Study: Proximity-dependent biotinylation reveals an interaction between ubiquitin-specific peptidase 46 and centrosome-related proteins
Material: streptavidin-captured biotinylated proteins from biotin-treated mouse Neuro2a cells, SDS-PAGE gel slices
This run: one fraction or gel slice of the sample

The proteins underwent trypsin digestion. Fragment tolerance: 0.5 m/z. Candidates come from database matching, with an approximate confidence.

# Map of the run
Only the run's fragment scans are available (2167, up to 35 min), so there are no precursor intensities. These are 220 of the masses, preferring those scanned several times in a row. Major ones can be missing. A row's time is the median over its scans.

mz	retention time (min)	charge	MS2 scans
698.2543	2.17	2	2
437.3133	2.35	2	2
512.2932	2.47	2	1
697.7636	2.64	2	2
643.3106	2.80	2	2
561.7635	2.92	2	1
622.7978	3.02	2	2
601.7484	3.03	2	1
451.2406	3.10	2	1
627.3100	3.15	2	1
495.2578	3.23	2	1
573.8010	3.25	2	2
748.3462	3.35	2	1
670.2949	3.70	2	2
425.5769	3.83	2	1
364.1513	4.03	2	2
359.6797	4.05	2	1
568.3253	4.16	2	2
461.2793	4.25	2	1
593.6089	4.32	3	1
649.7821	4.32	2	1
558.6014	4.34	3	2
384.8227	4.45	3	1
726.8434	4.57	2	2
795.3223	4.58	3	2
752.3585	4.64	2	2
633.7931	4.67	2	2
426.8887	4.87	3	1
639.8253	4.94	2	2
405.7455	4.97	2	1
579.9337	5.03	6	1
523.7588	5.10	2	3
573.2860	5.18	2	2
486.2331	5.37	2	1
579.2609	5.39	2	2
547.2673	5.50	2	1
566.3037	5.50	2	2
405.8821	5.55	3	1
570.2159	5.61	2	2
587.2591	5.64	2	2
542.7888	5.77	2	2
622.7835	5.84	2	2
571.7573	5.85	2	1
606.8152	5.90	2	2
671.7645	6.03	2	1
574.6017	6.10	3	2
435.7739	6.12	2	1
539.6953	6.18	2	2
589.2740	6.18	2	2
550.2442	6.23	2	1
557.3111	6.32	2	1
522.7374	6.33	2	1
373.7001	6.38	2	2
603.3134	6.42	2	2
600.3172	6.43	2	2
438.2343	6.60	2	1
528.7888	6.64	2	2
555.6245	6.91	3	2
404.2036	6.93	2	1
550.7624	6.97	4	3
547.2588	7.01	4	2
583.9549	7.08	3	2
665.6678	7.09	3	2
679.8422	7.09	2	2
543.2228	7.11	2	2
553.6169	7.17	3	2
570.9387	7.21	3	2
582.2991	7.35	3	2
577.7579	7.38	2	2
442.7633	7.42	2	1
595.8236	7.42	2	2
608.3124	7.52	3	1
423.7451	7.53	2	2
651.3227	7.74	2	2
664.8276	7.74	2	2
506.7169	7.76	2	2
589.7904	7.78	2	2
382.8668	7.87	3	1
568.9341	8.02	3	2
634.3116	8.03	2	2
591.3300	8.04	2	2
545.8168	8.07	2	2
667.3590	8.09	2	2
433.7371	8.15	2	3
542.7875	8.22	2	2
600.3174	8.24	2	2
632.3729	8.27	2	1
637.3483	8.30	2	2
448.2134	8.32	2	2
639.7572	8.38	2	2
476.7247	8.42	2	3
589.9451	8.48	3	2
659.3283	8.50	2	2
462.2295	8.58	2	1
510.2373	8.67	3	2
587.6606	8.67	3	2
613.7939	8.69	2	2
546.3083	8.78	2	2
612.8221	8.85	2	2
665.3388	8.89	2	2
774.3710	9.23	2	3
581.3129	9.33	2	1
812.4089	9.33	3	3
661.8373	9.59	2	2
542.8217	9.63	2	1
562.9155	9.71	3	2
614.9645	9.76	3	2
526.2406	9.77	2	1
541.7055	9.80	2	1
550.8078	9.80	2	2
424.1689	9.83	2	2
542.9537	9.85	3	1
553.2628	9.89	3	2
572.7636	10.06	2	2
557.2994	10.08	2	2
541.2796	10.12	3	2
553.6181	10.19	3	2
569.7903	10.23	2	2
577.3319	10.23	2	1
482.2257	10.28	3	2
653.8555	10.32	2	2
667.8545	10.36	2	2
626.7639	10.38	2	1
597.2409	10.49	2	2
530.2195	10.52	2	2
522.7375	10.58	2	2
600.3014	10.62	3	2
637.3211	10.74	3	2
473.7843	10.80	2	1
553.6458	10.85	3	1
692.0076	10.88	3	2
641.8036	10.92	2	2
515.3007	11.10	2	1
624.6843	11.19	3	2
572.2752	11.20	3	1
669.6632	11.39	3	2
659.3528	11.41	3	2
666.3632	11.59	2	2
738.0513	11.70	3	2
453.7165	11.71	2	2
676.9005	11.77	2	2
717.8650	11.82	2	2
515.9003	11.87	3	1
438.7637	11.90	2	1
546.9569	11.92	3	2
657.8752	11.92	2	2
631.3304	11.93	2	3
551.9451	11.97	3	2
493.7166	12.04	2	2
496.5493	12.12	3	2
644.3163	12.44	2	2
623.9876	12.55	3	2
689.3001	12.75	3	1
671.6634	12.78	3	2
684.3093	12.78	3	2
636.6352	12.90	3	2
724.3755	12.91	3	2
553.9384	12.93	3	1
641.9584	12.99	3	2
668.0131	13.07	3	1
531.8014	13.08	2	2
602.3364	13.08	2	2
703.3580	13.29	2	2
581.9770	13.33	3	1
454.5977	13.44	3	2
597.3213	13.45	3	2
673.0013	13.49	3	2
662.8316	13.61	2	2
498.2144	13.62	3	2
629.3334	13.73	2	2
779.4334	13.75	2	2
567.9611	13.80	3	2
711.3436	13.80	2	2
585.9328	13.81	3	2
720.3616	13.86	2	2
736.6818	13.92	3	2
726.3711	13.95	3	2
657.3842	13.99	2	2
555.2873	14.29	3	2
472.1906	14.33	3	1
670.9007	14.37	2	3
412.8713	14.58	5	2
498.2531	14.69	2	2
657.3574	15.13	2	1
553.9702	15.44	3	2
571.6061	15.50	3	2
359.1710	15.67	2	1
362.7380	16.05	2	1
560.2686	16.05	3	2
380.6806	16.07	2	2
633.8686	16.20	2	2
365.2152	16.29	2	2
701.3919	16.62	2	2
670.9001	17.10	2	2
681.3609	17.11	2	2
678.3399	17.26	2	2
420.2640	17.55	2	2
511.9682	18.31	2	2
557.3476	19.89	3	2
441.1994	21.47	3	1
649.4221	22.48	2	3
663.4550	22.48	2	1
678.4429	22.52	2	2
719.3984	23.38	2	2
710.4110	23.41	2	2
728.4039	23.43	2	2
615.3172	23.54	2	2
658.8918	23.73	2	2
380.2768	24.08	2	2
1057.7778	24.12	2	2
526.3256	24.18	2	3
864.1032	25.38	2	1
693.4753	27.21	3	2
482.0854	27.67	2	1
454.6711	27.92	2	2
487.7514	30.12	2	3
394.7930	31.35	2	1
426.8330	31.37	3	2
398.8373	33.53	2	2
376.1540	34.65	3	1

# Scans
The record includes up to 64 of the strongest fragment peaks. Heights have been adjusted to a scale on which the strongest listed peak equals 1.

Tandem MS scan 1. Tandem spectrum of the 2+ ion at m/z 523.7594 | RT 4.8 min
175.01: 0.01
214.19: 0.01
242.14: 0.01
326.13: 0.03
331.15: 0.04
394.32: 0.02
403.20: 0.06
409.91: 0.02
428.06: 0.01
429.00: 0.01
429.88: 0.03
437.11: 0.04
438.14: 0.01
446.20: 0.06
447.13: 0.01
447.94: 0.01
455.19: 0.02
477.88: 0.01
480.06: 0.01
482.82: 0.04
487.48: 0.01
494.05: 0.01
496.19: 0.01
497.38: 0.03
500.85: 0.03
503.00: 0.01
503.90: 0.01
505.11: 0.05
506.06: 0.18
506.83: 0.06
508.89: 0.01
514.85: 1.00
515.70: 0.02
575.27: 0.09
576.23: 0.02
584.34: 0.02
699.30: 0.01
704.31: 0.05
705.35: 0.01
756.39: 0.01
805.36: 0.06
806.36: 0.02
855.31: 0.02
Best hit: QLTEEDGVR (99%)
Source protein: Acetyl-CoA carboxylase 1 (Acaca, Q5SWU9)
What each peak is: y3+ +GVR at 331.15, y4+ +D at 446.20, y5+ +E at 575.27, y6+ +E at 704.31, y7+ +T at 805.36, y7++ at 403.20, y7-H2O++ at 394.32, b3-NH3+ at 326.13, b5-NH3+ at 584.34, b8-NH3+ at 855.31, prec-H2O++ at 514.85, y4+ isotope at 447.13, y5+ isotope at 576.23, y6+ isotope at 705.35, y7+ isotope at 806.36

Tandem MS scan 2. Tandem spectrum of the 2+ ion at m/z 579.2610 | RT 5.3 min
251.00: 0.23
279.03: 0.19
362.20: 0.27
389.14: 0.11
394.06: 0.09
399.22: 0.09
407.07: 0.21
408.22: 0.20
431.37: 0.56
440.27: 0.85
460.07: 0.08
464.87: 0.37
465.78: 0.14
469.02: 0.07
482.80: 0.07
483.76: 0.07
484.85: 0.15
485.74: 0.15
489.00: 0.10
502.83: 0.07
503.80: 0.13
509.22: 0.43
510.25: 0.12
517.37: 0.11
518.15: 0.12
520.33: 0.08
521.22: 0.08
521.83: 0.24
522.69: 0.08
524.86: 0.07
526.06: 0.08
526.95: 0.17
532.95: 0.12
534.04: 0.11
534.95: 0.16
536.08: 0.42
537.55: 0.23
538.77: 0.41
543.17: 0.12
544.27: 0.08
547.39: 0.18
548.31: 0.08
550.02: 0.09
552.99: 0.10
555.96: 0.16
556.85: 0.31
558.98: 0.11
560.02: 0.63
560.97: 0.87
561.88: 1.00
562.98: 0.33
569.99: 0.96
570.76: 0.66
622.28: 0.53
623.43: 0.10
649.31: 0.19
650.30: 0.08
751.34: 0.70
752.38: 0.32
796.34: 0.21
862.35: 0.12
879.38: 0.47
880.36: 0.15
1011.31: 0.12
Best hit: DYQELM[+15.9949]NTK (99%)
Source protein: Keratin, type II cytoskeletal 1 (KRT1, P04264, Homo sapiens) (or a close relative), a common contaminant
What each peak is: y3+ +NTK at 362.20, y4+ +M[+15.9949] at 509.22, y5+ +L at 622.28, y6+ +E at 751.34, y7+ +Q at 879.38, y7++ at 440.27, y8++ +Y at 521.83, b2+ +DY at 279.03, b3+ +Q at 407.07, b4+ +E at 536.08, b5+ +L at 649.31, b6+ +M[+15.9949] at 796.34, b8+ +NT at 1011.31, y7-NH3+ at 862.35, b3-H2O+ at 389.14, b4-H2O+ at 518.15, a2+ at 251.00, prec-H2O++ at 569.99, y4+ isotope at 510.25, y5+ isotope at 623.43, b5+ isotope at 650.30, y6+ isotope at 752.38, y7+ isotope at 880.36

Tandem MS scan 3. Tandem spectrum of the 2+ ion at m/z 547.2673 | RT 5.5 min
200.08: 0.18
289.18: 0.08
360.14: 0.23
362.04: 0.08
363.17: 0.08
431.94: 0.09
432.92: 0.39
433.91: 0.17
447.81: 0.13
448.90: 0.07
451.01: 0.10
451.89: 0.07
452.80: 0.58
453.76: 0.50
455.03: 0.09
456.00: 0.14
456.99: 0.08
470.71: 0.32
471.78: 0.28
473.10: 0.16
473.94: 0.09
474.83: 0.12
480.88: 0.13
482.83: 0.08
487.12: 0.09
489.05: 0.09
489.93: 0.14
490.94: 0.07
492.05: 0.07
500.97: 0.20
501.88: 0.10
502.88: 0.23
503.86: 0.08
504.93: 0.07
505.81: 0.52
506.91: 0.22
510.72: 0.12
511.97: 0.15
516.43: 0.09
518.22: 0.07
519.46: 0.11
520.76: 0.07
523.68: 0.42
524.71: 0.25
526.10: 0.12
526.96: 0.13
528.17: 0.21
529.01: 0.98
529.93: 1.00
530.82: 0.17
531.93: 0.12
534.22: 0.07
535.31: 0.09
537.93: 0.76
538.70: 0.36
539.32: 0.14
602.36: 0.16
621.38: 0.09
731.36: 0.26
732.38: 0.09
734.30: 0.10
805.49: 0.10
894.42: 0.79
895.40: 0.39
Best hit: AQYEEIANR (99%)
Source protein: Keratin, type II cytoskeletal 5 (KRT5, P13647, Homo sapiens) (or a close relative), a common contaminant
What each peak is: y2+ +NR at 289.18, y3+ +A at 360.14, y5+ +EI at 602.36, y6+ +E at 731.36, y7+ +Y at 894.42, y7++ at 447.81, y8++ +Q at 511.97, b2+ +AQ at 200.08, b3+ +Y at 363.17, b5+ +EE at 621.38, b6+ +I at 734.30, b7+ +A at 805.49, prec-H2O++ at 537.93, y6+ isotope at 732.38, y7+ isotope at 895.40

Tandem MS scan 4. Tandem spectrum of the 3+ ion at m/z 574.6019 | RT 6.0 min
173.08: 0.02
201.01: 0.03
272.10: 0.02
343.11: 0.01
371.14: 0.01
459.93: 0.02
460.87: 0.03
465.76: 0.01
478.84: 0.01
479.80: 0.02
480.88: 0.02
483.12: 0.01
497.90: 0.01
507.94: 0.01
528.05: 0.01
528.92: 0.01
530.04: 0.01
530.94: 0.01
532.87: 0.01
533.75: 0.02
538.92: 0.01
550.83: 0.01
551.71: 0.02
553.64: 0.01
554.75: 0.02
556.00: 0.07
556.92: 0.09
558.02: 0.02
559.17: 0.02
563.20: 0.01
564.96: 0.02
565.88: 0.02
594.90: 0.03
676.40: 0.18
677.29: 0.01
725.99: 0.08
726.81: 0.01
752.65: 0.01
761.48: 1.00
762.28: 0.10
Best hit: TVAVYSEQDTGQMHR (90%)
Source protein: Pyruvate carboxylase, mitochondrial (Pc, Q05920)
What each peak is: y9++ at 551.71, y10++ +S at 594.90, y11++ +Y at 676.40, y12++ +V at 725.99, y13++ +A at 761.48, b2+ +TV at 201.01, a2+ at 173.08

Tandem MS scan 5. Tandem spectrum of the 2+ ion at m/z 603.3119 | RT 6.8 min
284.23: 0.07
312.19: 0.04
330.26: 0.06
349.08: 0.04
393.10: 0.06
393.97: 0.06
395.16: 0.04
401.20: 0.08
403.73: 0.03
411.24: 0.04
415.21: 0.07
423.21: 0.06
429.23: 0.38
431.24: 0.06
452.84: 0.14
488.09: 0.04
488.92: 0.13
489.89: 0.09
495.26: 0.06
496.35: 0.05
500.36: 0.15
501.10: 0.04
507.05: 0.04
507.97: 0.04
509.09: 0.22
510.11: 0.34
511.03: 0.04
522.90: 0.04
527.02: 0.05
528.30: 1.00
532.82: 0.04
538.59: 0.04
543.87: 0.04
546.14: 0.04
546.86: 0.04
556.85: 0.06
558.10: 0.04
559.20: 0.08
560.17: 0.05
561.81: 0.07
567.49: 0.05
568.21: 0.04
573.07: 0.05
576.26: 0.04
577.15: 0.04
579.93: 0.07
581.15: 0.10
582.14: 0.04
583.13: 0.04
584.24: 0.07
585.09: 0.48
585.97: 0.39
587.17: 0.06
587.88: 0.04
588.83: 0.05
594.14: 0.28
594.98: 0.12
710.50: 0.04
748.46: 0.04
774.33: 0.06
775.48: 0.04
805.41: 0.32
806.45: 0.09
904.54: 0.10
Best hit: STLVGHDTFTK (99%)
Source protein: Streptavidin (P22629, Streptomyces avidinii), a common contaminant
What each peak is: y6+ at 748.46, y7+ +G at 805.41, y8+ +V at 904.54, y8++ at 452.84, y9++ +L at 509.09, b4+ at 401.20, y9-H2O++ at 500.36, b3-H2O+ at 284.23, y7+ isotope at 806.45

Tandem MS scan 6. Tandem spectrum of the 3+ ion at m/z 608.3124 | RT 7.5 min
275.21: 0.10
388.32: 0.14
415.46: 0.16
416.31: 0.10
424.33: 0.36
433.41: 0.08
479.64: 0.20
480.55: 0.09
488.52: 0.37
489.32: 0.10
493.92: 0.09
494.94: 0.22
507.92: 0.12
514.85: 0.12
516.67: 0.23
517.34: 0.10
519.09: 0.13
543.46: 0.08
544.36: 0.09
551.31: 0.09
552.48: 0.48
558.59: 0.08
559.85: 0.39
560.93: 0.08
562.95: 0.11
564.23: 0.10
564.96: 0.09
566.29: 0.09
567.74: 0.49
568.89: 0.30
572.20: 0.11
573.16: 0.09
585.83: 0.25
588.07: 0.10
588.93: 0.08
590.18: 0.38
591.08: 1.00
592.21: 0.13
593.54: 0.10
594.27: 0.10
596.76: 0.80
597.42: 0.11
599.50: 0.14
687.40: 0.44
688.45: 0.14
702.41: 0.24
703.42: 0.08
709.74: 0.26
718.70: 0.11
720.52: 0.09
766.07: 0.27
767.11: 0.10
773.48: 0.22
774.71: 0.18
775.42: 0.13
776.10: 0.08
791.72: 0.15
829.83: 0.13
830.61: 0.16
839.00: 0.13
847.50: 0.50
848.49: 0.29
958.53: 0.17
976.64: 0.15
Best hit: EIVHIQAGQC[+57.0215]GNQIGAK (50%) or EIVHLQAGQC[+57.0215]GNQIGAK (50%)
The sequence fits with Ile and with Leu.
Source protein: Tubulin beta-4B chain (Tubb4b, P68372) (or a close relative)
What each peak is (best match): y3+ +GAK at 275.21, y4+ +I at 388.32, y7+ +GNQ at 687.40, y8++ +C[+57.0215] at 424.33, y9++ +Q at 488.52, y11++ +AG at 552.48, b6+ at 720.52, b9+ +AGQ at 976.64, b11++ +C[+57.0215]G at 597.42, b13++ +NQ at 718.70, y5+ or y10++ at 516.67, y8+ or y16++ at 847.50, y7+ isotope at 688.45

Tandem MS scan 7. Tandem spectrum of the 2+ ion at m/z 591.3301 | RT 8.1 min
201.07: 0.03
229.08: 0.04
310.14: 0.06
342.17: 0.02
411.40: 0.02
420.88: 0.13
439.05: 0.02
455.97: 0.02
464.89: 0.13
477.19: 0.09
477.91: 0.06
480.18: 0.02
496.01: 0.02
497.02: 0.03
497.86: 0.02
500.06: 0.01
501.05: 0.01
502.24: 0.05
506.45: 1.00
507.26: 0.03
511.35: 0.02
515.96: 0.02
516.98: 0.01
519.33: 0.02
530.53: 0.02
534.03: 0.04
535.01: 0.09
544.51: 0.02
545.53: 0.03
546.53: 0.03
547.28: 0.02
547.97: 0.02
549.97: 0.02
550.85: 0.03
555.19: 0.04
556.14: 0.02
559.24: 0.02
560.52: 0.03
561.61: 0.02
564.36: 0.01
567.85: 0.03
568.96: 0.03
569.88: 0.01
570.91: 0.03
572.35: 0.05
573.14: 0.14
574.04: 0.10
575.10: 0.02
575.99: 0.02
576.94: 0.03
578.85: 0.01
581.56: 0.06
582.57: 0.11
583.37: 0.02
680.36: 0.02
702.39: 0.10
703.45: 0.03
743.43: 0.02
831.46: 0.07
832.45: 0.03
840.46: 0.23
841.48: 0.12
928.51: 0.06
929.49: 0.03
Best hit: DLLPSHSTIAK (98%)
Source protein: Methylcrotonoyl-CoA carboxylase subunit alpha, mitochondrial (Mccc1, Q99MR8)
What each peak is: y5+ at 519.33, y7+ +SH at 743.43, y8+ +P at 840.46, y8++ at 420.88, y9++ +L at 477.19, b2+ +DL at 229.08, b3+ +L at 342.17, y5-NH3+ at 502.24, a4+ at 411.40, prec-H2O++ at 582.57, y8+ isotope at 841.48

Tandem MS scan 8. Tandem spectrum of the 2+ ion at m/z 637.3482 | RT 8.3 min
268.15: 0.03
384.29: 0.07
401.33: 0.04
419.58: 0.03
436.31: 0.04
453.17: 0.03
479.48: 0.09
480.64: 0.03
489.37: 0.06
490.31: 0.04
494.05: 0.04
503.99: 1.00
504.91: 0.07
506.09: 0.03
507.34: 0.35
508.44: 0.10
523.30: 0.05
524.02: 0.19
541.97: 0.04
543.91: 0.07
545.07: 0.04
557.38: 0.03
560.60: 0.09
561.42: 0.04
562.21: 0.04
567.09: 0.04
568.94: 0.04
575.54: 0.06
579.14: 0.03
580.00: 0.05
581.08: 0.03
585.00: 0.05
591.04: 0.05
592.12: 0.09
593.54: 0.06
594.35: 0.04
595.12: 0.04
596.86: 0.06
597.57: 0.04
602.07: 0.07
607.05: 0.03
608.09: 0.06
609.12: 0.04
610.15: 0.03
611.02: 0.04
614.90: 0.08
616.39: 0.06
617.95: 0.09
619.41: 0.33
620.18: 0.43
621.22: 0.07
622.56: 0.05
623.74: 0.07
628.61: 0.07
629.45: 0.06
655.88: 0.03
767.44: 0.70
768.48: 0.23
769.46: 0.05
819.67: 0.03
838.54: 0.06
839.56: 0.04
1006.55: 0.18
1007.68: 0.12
Best hit: GPLPAAPPTAPER (99%)
Source protein: Reticulon-4 (Rtn4, Q99P72)
What each peak is: y3+ +PER at 401.33, y7+ at 767.44, y8+ +A at 838.54, y10+ +PA at 1006.55, y10++ at 503.99, y11++ +L at 560.60, b3+ +GPL at 268.15, b5+ +PA at 436.31, b6+ +A at 507.34, b6-H2O+ at 489.37, b6+ isotope at 508.44, y7+ isotope at 768.48, y10+ isotope at 1007.68

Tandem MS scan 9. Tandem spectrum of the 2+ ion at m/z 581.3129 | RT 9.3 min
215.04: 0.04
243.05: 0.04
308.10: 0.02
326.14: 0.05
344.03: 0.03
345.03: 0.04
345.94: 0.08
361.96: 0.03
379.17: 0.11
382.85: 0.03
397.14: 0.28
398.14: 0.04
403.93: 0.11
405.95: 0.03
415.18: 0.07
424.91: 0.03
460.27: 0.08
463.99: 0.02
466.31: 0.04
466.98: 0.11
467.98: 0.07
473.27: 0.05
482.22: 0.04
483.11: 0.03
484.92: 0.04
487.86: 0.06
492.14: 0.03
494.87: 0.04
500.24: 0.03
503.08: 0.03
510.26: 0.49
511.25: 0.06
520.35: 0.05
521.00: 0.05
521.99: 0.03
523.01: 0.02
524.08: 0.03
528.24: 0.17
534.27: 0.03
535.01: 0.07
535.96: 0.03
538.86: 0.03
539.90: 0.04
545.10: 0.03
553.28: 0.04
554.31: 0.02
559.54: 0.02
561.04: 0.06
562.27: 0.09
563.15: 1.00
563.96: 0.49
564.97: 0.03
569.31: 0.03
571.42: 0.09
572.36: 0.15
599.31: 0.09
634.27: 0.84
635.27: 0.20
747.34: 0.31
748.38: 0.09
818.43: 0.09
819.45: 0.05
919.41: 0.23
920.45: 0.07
Best hit: EITALAPSTMK (99%)
Source protein: Actin, cytoplasmic 2 (Actg1, P63260) (or a close relative)
What each peak is: y3+ +TMK at 379.17, y4+ +S at 466.31, y5+ +P at 563.15, y6+ +A at 634.27, y7+ +L at 747.34, y8+ +A at 818.43, y9+ +T at 919.41, b2+ +EI at 243.05, b4+ +TA at 415.18, b5+ +L at 528.24, b6+ +A at 599.31, b3-H2O+ at 326.14, b4-H2O+ at 397.14, b5-H2O+ at 510.26, a2+ at 215.04, a5+ at 500.24, prec-H2O++ at 572.36, b4-H2O+ isotope at 398.14, b5-H2O+ isotope at 511.25, y5+ isotope at 563.96, y6+ isotope at 635.27, y7+ isotope at 748.38, y8+ isotope at 819.45, y9+ isotope at 920.45

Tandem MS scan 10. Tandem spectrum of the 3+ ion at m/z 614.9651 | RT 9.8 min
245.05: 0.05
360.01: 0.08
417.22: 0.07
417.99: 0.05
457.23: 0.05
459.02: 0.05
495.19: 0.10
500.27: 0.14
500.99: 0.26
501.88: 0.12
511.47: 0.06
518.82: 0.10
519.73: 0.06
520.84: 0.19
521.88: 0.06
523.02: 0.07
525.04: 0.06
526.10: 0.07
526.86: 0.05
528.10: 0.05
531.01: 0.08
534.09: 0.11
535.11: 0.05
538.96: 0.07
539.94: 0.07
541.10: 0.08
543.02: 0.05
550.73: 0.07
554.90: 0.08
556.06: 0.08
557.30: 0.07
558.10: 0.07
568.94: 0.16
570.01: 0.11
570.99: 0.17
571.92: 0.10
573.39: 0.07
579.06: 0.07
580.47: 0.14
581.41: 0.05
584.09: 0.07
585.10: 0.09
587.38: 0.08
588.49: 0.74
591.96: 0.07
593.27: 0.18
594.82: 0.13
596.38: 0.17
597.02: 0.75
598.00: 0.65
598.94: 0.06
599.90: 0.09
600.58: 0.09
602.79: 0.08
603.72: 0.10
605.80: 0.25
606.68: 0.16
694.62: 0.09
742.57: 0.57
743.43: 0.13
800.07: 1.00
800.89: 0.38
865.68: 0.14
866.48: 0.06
Best hit: IMDPNIVGNEHYDVAR (95%)
Source protein: ATP synthase F(1) complex catalytic subunit beta, mitochondrial (Atp5f1b, P56480)
What each peak is: y9++ at 531.01, y10++ +V at 580.47, y13++ +PNI at 742.57, y14++ +D at 800.07, y15++ +M at 865.68, b2+ +IM at 245.05, b3+ +D at 360.01, b4+ +P at 457.23

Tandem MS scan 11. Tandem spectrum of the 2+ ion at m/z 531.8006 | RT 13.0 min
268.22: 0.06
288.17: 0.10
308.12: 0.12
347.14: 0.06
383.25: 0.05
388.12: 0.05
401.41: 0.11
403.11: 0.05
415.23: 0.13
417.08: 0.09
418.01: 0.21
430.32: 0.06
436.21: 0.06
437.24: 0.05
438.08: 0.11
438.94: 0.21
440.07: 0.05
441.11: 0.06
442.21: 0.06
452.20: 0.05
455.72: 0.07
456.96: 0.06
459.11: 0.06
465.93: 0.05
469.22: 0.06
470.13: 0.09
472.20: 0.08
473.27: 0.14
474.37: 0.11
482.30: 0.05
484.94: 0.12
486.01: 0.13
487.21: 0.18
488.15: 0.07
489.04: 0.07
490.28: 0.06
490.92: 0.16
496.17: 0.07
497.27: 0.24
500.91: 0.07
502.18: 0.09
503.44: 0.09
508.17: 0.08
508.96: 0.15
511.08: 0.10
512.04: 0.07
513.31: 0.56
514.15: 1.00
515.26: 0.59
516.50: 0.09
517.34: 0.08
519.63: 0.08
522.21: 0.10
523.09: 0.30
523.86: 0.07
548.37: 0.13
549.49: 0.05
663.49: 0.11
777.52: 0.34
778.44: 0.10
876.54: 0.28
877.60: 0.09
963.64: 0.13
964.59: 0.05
Best hit: VSVNDFIIR (99%)
Source protein: Pyruvate dehydrogenase protein X component, mitochondrial (Pdhx, Q8BKZ9)
What each peak is: y2+ +IR at 288.17, y3+ +I at 401.41, y4+ +F at 548.37, y5+ +D at 663.49, y6+ +N at 777.52, y7+ +V at 876.54, y7++ at 438.94, y8+ +S at 963.64, y8++ at 482.30, b3-H2O+ at 268.22, b5-H2O+ at 497.27, prec-H2O++ at 523.09, y4+ isotope at 549.49, y6+ isotope at 778.44, y7+ isotope at 877.60, y8+ isotope at 964.59

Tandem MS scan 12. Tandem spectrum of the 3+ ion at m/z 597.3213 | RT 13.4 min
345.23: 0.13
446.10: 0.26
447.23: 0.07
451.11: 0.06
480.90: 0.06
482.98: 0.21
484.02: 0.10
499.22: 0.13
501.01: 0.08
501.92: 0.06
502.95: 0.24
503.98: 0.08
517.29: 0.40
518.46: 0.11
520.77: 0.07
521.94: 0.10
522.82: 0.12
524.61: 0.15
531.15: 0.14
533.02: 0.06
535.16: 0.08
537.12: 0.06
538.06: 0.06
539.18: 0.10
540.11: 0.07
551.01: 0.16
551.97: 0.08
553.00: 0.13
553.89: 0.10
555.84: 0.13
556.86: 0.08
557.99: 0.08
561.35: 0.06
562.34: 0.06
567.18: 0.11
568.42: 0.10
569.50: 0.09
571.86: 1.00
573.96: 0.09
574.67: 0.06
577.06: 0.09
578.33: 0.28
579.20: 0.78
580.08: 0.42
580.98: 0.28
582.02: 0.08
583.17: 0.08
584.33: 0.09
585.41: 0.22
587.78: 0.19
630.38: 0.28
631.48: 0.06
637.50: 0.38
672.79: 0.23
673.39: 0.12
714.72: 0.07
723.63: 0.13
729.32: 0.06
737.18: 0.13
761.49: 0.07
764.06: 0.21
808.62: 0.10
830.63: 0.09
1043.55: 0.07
Best hit: ISVM[+15.9949]GGEQAATVLATVAR (99%)
Source protein: Methylcrotonoyl-CoA carboxylase beta chain, mitochondrial (Mccc2, Q3ULD5)
What each peak is: y3+ +VAR at 345.23, y4+ +T at 446.10, y5+ +A at 517.29, y6+ +L at 630.38, y7+ +V at 729.32, y8+ +T at 830.63, y11++ +QAA at 551.01, b6+ at 561.35, b10++ at 480.90, b11++ +T at 531.15, b13++ +VL at 637.50, b15++ +AT at 723.63, b17++ +VA at 808.62, y5-H2O+ at 499.22, b11-H2O+ at 1043.55, b12-H2O++ at 571.86, b16-H2O++ at 764.06, b14++ or y14++ at 672.79, y5+ isotope at 518.46, y6+ isotope at 631.48

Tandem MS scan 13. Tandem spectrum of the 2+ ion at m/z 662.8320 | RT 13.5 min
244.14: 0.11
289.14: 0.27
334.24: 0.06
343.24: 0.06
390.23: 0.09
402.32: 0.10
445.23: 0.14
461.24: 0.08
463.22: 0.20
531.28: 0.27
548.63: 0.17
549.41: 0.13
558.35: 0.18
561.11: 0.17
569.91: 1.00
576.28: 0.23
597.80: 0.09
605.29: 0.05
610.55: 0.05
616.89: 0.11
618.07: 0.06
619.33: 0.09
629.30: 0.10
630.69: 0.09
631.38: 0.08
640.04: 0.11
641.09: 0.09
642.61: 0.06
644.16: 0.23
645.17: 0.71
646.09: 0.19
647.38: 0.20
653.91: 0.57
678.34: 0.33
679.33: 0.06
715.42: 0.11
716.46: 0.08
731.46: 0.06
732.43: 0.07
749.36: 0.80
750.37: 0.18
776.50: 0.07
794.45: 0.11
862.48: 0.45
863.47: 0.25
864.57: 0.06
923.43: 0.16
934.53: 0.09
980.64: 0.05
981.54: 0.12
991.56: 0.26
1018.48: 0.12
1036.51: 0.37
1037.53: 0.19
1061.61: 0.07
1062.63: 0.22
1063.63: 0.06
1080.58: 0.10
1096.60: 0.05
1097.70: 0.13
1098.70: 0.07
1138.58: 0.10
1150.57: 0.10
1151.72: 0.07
Best hit: SVFEIAM[+15.9949]ELNR (99%)
Source protein: Lipoamide acyltransferase component of branched-chain alpha-keto acid dehydrogenase complex, mitochondrial (Dbt, P53395)
What each peak is: y2+ +NR at 289.14, y3+ +L at 402.32, y4+ +E at 531.28, y5+ +M[+15.9949] at 678.34, y6+ +A at 749.36, y7+ +I at 862.48, y8+ +E at 991.56, y9+ +F at 1138.58, y9++ at 569.91, b3+ +SVF at 334.24, b4+ +E at 463.22, b5+ +I at 576.28, b6+ +A at 647.38, b7+ +M[+15.9949] at 794.45, b8+ +E at 923.43, b9+ +L at 1036.51, b10+ +N at 1150.57, y6-H2O+ at 731.46, y6-NH3+ at 732.43, b4-H2O+ at 445.23, b5-H2O+ at 558.35, b6-H2O+ at 629.30, b7-H2O+ at 776.50, b9-H2O+ at 1018.48, y10++ or a6+ at 619.33, prec-H2O++ at 653.91, y5+ isotope at 679.33, y6+ isotope at 750.37, y7+ isotope at 863.47, b9+ isotope at 1037.53, b10+ isotope at 1151.72

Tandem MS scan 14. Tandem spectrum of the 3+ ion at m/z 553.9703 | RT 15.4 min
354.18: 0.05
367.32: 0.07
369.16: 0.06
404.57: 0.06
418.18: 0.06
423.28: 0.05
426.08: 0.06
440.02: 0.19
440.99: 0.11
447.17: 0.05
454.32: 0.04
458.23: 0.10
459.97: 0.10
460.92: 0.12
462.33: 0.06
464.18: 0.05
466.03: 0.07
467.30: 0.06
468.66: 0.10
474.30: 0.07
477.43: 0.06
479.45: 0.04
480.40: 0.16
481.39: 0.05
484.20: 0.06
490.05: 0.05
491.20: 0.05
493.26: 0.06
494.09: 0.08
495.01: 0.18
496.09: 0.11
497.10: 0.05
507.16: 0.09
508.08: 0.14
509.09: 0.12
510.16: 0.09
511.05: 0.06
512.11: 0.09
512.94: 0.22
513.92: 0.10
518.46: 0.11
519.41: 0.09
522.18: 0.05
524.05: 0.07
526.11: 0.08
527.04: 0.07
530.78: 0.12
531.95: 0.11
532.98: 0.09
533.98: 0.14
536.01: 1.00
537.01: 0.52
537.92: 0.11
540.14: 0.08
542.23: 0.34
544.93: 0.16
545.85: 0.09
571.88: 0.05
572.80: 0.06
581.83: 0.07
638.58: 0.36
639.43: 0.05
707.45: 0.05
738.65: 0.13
Best hit: ALTVPELTQQVFDAK (90%)
Source protein: Tubulin beta-5 chain (Tubb5, P99024)
What each peak is: y4+ at 480.40, y6+ +QV at 707.45, y11++ at 638.58, y13++ +TV at 738.65, y4+ isotope at 481.39

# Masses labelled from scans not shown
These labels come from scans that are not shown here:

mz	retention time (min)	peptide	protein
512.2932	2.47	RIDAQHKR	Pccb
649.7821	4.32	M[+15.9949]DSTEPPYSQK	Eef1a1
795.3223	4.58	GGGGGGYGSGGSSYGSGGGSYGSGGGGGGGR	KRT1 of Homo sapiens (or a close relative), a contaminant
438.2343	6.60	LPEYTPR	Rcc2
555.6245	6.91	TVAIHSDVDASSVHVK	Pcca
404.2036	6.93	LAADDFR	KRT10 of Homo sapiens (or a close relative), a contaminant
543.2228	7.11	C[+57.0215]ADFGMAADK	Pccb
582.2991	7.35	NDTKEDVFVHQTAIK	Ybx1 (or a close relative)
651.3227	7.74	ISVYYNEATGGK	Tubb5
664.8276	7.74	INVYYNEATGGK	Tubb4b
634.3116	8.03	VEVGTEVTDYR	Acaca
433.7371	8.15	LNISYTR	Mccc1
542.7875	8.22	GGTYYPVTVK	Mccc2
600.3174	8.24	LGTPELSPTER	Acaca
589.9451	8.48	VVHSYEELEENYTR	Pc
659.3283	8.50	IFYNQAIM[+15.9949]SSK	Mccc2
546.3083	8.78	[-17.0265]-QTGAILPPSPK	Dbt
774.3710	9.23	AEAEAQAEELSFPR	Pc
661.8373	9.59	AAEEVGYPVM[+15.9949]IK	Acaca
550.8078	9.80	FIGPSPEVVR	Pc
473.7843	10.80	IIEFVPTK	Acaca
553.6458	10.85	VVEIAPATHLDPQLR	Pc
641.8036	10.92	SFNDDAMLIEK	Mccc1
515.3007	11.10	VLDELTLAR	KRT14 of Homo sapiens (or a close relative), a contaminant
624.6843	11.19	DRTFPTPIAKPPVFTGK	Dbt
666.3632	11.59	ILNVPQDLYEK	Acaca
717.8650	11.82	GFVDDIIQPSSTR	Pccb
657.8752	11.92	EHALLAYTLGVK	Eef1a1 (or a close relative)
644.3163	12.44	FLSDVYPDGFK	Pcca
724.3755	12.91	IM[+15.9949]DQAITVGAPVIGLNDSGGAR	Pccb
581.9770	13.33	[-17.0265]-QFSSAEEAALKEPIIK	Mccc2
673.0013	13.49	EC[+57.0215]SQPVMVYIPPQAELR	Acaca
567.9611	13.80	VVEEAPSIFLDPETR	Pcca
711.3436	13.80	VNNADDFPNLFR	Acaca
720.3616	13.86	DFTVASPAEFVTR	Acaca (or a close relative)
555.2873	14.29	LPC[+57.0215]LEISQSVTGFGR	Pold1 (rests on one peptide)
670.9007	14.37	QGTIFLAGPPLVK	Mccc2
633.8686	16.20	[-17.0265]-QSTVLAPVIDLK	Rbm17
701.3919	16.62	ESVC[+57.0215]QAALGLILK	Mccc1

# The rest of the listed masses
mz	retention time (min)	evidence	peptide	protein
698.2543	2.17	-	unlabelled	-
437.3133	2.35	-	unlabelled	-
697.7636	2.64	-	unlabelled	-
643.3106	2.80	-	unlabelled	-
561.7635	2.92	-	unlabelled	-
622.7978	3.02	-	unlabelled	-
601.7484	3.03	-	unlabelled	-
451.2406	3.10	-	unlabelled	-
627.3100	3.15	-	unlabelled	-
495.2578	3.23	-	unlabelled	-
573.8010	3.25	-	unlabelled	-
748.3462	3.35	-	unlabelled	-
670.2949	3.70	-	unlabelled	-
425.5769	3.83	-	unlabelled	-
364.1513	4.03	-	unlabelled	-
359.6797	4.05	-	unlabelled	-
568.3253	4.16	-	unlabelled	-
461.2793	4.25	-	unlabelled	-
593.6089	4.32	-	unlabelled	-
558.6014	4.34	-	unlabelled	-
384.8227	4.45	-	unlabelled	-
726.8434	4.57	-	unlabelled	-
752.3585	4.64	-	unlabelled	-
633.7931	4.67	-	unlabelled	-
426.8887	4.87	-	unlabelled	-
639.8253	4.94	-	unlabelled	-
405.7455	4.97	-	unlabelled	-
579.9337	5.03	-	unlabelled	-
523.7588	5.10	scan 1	QLTEEDGVR	Acaca
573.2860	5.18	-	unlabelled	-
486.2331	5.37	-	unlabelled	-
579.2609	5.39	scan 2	DYQELM[+15.9949]NTK	KRT1 of Homo sapiens (or a close relative), a contaminant
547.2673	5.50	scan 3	AQYEEIANR	KRT5 of Homo sapiens (or a close relative), a contaminant
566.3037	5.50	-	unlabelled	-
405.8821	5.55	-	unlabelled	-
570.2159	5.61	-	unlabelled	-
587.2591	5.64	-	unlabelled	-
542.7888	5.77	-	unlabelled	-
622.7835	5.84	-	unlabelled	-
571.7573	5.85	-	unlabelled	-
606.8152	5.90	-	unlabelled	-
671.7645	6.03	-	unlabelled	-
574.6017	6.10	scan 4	TVAVYSEQDTGQMHR	Pc
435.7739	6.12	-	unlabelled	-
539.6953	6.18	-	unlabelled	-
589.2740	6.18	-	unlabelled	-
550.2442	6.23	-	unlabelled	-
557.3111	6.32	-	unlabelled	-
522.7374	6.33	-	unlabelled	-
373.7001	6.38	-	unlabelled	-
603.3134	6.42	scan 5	STLVGHDTFTK	Streptavidin (P22629) of Streptomyces avidinii, a contaminant
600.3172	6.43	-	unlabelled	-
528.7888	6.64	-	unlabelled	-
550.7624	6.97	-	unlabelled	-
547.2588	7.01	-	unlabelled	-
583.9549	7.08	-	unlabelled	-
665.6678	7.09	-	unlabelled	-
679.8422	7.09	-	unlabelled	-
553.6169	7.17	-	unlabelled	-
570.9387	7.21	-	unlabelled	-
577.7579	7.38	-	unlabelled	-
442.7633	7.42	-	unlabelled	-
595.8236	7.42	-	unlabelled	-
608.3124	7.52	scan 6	EIVHIQAGQC[+57.0215]GNQIGAK (I or L uncertain)	Tubb4b (or a close relative)
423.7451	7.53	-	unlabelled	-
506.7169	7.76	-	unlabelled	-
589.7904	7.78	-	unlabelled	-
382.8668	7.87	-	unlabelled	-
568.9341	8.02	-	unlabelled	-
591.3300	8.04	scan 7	DLLPSHSTIAK	Mccc1
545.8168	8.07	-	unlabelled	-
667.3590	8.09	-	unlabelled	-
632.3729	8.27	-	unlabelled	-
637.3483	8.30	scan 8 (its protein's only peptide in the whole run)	GPLPAAPPTAPER	Rtn4 (rests on one peptide)
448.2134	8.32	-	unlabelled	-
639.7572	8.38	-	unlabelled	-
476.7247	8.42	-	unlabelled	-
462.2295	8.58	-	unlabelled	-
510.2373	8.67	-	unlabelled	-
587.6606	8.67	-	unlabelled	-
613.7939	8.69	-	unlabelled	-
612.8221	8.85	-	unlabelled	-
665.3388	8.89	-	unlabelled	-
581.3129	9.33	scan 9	EITALAPSTMK	Actg1 (or a close relative)
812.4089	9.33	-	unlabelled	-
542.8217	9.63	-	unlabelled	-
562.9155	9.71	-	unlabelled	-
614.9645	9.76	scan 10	IMDPNIVGNEHYDVAR	Atp5f1b
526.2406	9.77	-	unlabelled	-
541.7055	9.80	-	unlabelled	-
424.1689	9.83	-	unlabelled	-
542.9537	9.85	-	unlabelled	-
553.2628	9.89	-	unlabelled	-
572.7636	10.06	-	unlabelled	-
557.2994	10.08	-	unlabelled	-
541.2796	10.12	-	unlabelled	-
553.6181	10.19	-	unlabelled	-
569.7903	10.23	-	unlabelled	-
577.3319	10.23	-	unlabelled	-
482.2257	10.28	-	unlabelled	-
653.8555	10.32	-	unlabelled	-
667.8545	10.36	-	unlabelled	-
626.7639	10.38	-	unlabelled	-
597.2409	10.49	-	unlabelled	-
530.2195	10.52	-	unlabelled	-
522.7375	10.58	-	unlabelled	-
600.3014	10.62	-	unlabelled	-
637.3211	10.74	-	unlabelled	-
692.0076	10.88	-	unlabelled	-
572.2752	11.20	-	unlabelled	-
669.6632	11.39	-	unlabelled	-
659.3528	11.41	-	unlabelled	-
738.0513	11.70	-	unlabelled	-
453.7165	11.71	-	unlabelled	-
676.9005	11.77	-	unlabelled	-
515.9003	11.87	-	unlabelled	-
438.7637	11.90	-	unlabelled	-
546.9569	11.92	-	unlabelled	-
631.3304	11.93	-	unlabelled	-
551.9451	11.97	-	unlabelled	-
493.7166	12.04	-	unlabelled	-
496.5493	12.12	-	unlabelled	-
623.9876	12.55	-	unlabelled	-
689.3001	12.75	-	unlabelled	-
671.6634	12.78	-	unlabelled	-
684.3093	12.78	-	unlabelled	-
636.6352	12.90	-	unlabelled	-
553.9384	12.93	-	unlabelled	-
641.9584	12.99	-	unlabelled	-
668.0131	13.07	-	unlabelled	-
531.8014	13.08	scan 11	VSVNDFIIR	Pdhx
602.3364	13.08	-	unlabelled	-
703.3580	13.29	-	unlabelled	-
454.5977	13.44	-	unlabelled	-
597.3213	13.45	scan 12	ISVM[+15.9949]GGEQAATVLATVAR	Mccc2
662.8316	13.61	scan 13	SVFEIAM[+15.9949]ELNR	Dbt
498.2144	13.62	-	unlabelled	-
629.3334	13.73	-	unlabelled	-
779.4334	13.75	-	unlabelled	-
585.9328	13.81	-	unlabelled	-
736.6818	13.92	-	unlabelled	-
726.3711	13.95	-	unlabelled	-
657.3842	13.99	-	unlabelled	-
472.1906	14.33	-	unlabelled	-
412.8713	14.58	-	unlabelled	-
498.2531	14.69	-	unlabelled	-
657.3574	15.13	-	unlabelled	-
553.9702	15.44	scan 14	ALTVPELTQQVFDAK	Tubb5
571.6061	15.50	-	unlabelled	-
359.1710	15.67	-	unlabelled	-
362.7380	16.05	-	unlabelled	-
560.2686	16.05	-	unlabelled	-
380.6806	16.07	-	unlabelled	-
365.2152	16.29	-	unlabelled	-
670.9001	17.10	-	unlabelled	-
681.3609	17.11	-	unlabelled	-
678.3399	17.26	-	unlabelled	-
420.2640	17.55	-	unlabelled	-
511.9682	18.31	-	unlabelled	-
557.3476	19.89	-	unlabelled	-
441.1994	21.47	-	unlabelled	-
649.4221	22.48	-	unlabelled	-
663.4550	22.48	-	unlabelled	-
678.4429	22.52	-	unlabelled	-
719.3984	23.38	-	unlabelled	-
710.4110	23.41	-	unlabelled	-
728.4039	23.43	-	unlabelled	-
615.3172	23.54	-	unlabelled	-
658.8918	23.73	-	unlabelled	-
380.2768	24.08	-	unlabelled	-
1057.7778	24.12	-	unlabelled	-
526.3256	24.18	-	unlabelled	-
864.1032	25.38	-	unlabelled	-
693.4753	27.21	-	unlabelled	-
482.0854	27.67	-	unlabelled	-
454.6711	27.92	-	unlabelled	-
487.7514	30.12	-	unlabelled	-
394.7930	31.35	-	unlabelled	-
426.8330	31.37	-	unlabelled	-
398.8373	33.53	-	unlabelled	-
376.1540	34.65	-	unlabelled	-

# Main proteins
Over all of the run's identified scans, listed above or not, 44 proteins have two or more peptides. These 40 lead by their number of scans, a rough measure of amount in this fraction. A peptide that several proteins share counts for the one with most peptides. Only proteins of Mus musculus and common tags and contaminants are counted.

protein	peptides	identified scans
Acetyl-CoA carboxylase 1 (Acaca, Q5SWU9)	43	58
Methylcrotonoyl-CoA carboxylase beta chain, mitochondrial (Mccc2, Q3ULD5)	23	42
Lipoamide acyltransferase component of branched-chain alpha-keto acid dehydrogenase complex, mitochondrial (Dbt, P53395)	22	38
Pyruvate carboxylase, mitochondrial (Pc, Q05920)	25	34
Propionyl-CoA carboxylase alpha chain, mitochondrial (Pcca, Q91ZA3)	20	27
Keratin, type II cytoskeletal 1 (KRT1, P04264, Homo sapiens), a common contaminant	19	25
Propionyl-CoA carboxylase beta chain, mitochondrial (Pccb, Q99MN9)	18	24
Methylcrotonoyl-CoA carboxylase subunit alpha, mitochondrial (Mccc1, Q99MR8)	18	23
Elongation factor 1-alpha 1 (Eef1a1, P10126)	13	17
Actin, cytoplasmic 2 (Actg1, P63260) (or a close relative)	10	15
Keratin, type I cytoskeletal 10 (KRT10, P13645, Homo sapiens), a common contaminant	13	14
Keratin, type I cytoskeletal 9 (KRT9, P35527, Homo sapiens), a common contaminant	11	13
Alpha-enolase (Eno1, P17182)	10	13
Tubulin beta-4B chain (Tubb4b, P68372)	6	10
Trypsin (P00761, Sus scrofa), a common contaminant	2	10
Keratin, type II cytoskeletal 2 epidermal (KRT2, P35908, Homo sapiens), a common contaminant	9	9
Tubulin alpha-1A chain (Tuba1a, P68369) (or a close relative)	8	8
2-oxoisovalerate dehydrogenase subunit alpha, mitochondrial (Bckdha, P50136)	6	7
Splicing factor 45 (Rbm17, Q8JZX4)	3	5
Polymerase delta-interacting protein 3 (Poldip3, Q8BG81)	4	4
Keratin, type II cytoskeletal 5 (Krt5, Q922U2), a common contaminant	4	4
Proliferation-associated protein 2G4 (Pa2g4, P50580)	4	4
Protein RCC2 (Rcc2, Q8BK67)	4	4
Keratin, type I cytoskeletal 14 (KRT14, P02533, Homo sapiens), a common contaminant	4	4
Hornerin (HRNR, Q86YZ3, Homo sapiens), a common contaminant	4	4
MAGE family member B6B1 (Mageb6b2, A2AHM1)	4	4
Heterogeneous nuclear ribonucleoprotein F (Hnrnpf, Q9Z2X1)	3	3
Pyruvate dehydrogenase protein X component, mitochondrial (Pdhx, Q8BKZ9)	3	3
Tubulin beta-2B chain (Tubb2b, Q9CWF2)	3	3
ATP synthase F(1) complex catalytic subunit beta, mitochondrial (Atp5f1b, P56480)	3	3
Elongation factor 1-gamma (Eef1g, Q9D8N0)	3	3
Eukaryotic initiation factor 4A-III (Eif4a3, Q91VC3)	3	3
Tubulin beta-5 chain (Tubb5, P99024)	2	3
Y-box-binding protein 1 (Ybx1, P62960)	2	3
Streptavidin (P22629, Streptomyces avidinii), a common contaminant	2	3
Elongation factor Tu, mitochondrial (Tufm, Q8BFR5)	2	2
Large ribosomal subunit protein uL4 (Rpl4, Q9D8E6)	2	2
Small ribosomal subunit protein eS25 (Rps25, P62852)	2	2
Tubulin beta-3 chain (Tubb3, Q9ERD7)	2	2
Tubulin gamma-1 chain (Tubg1, P83887) (or a close relative)	2	2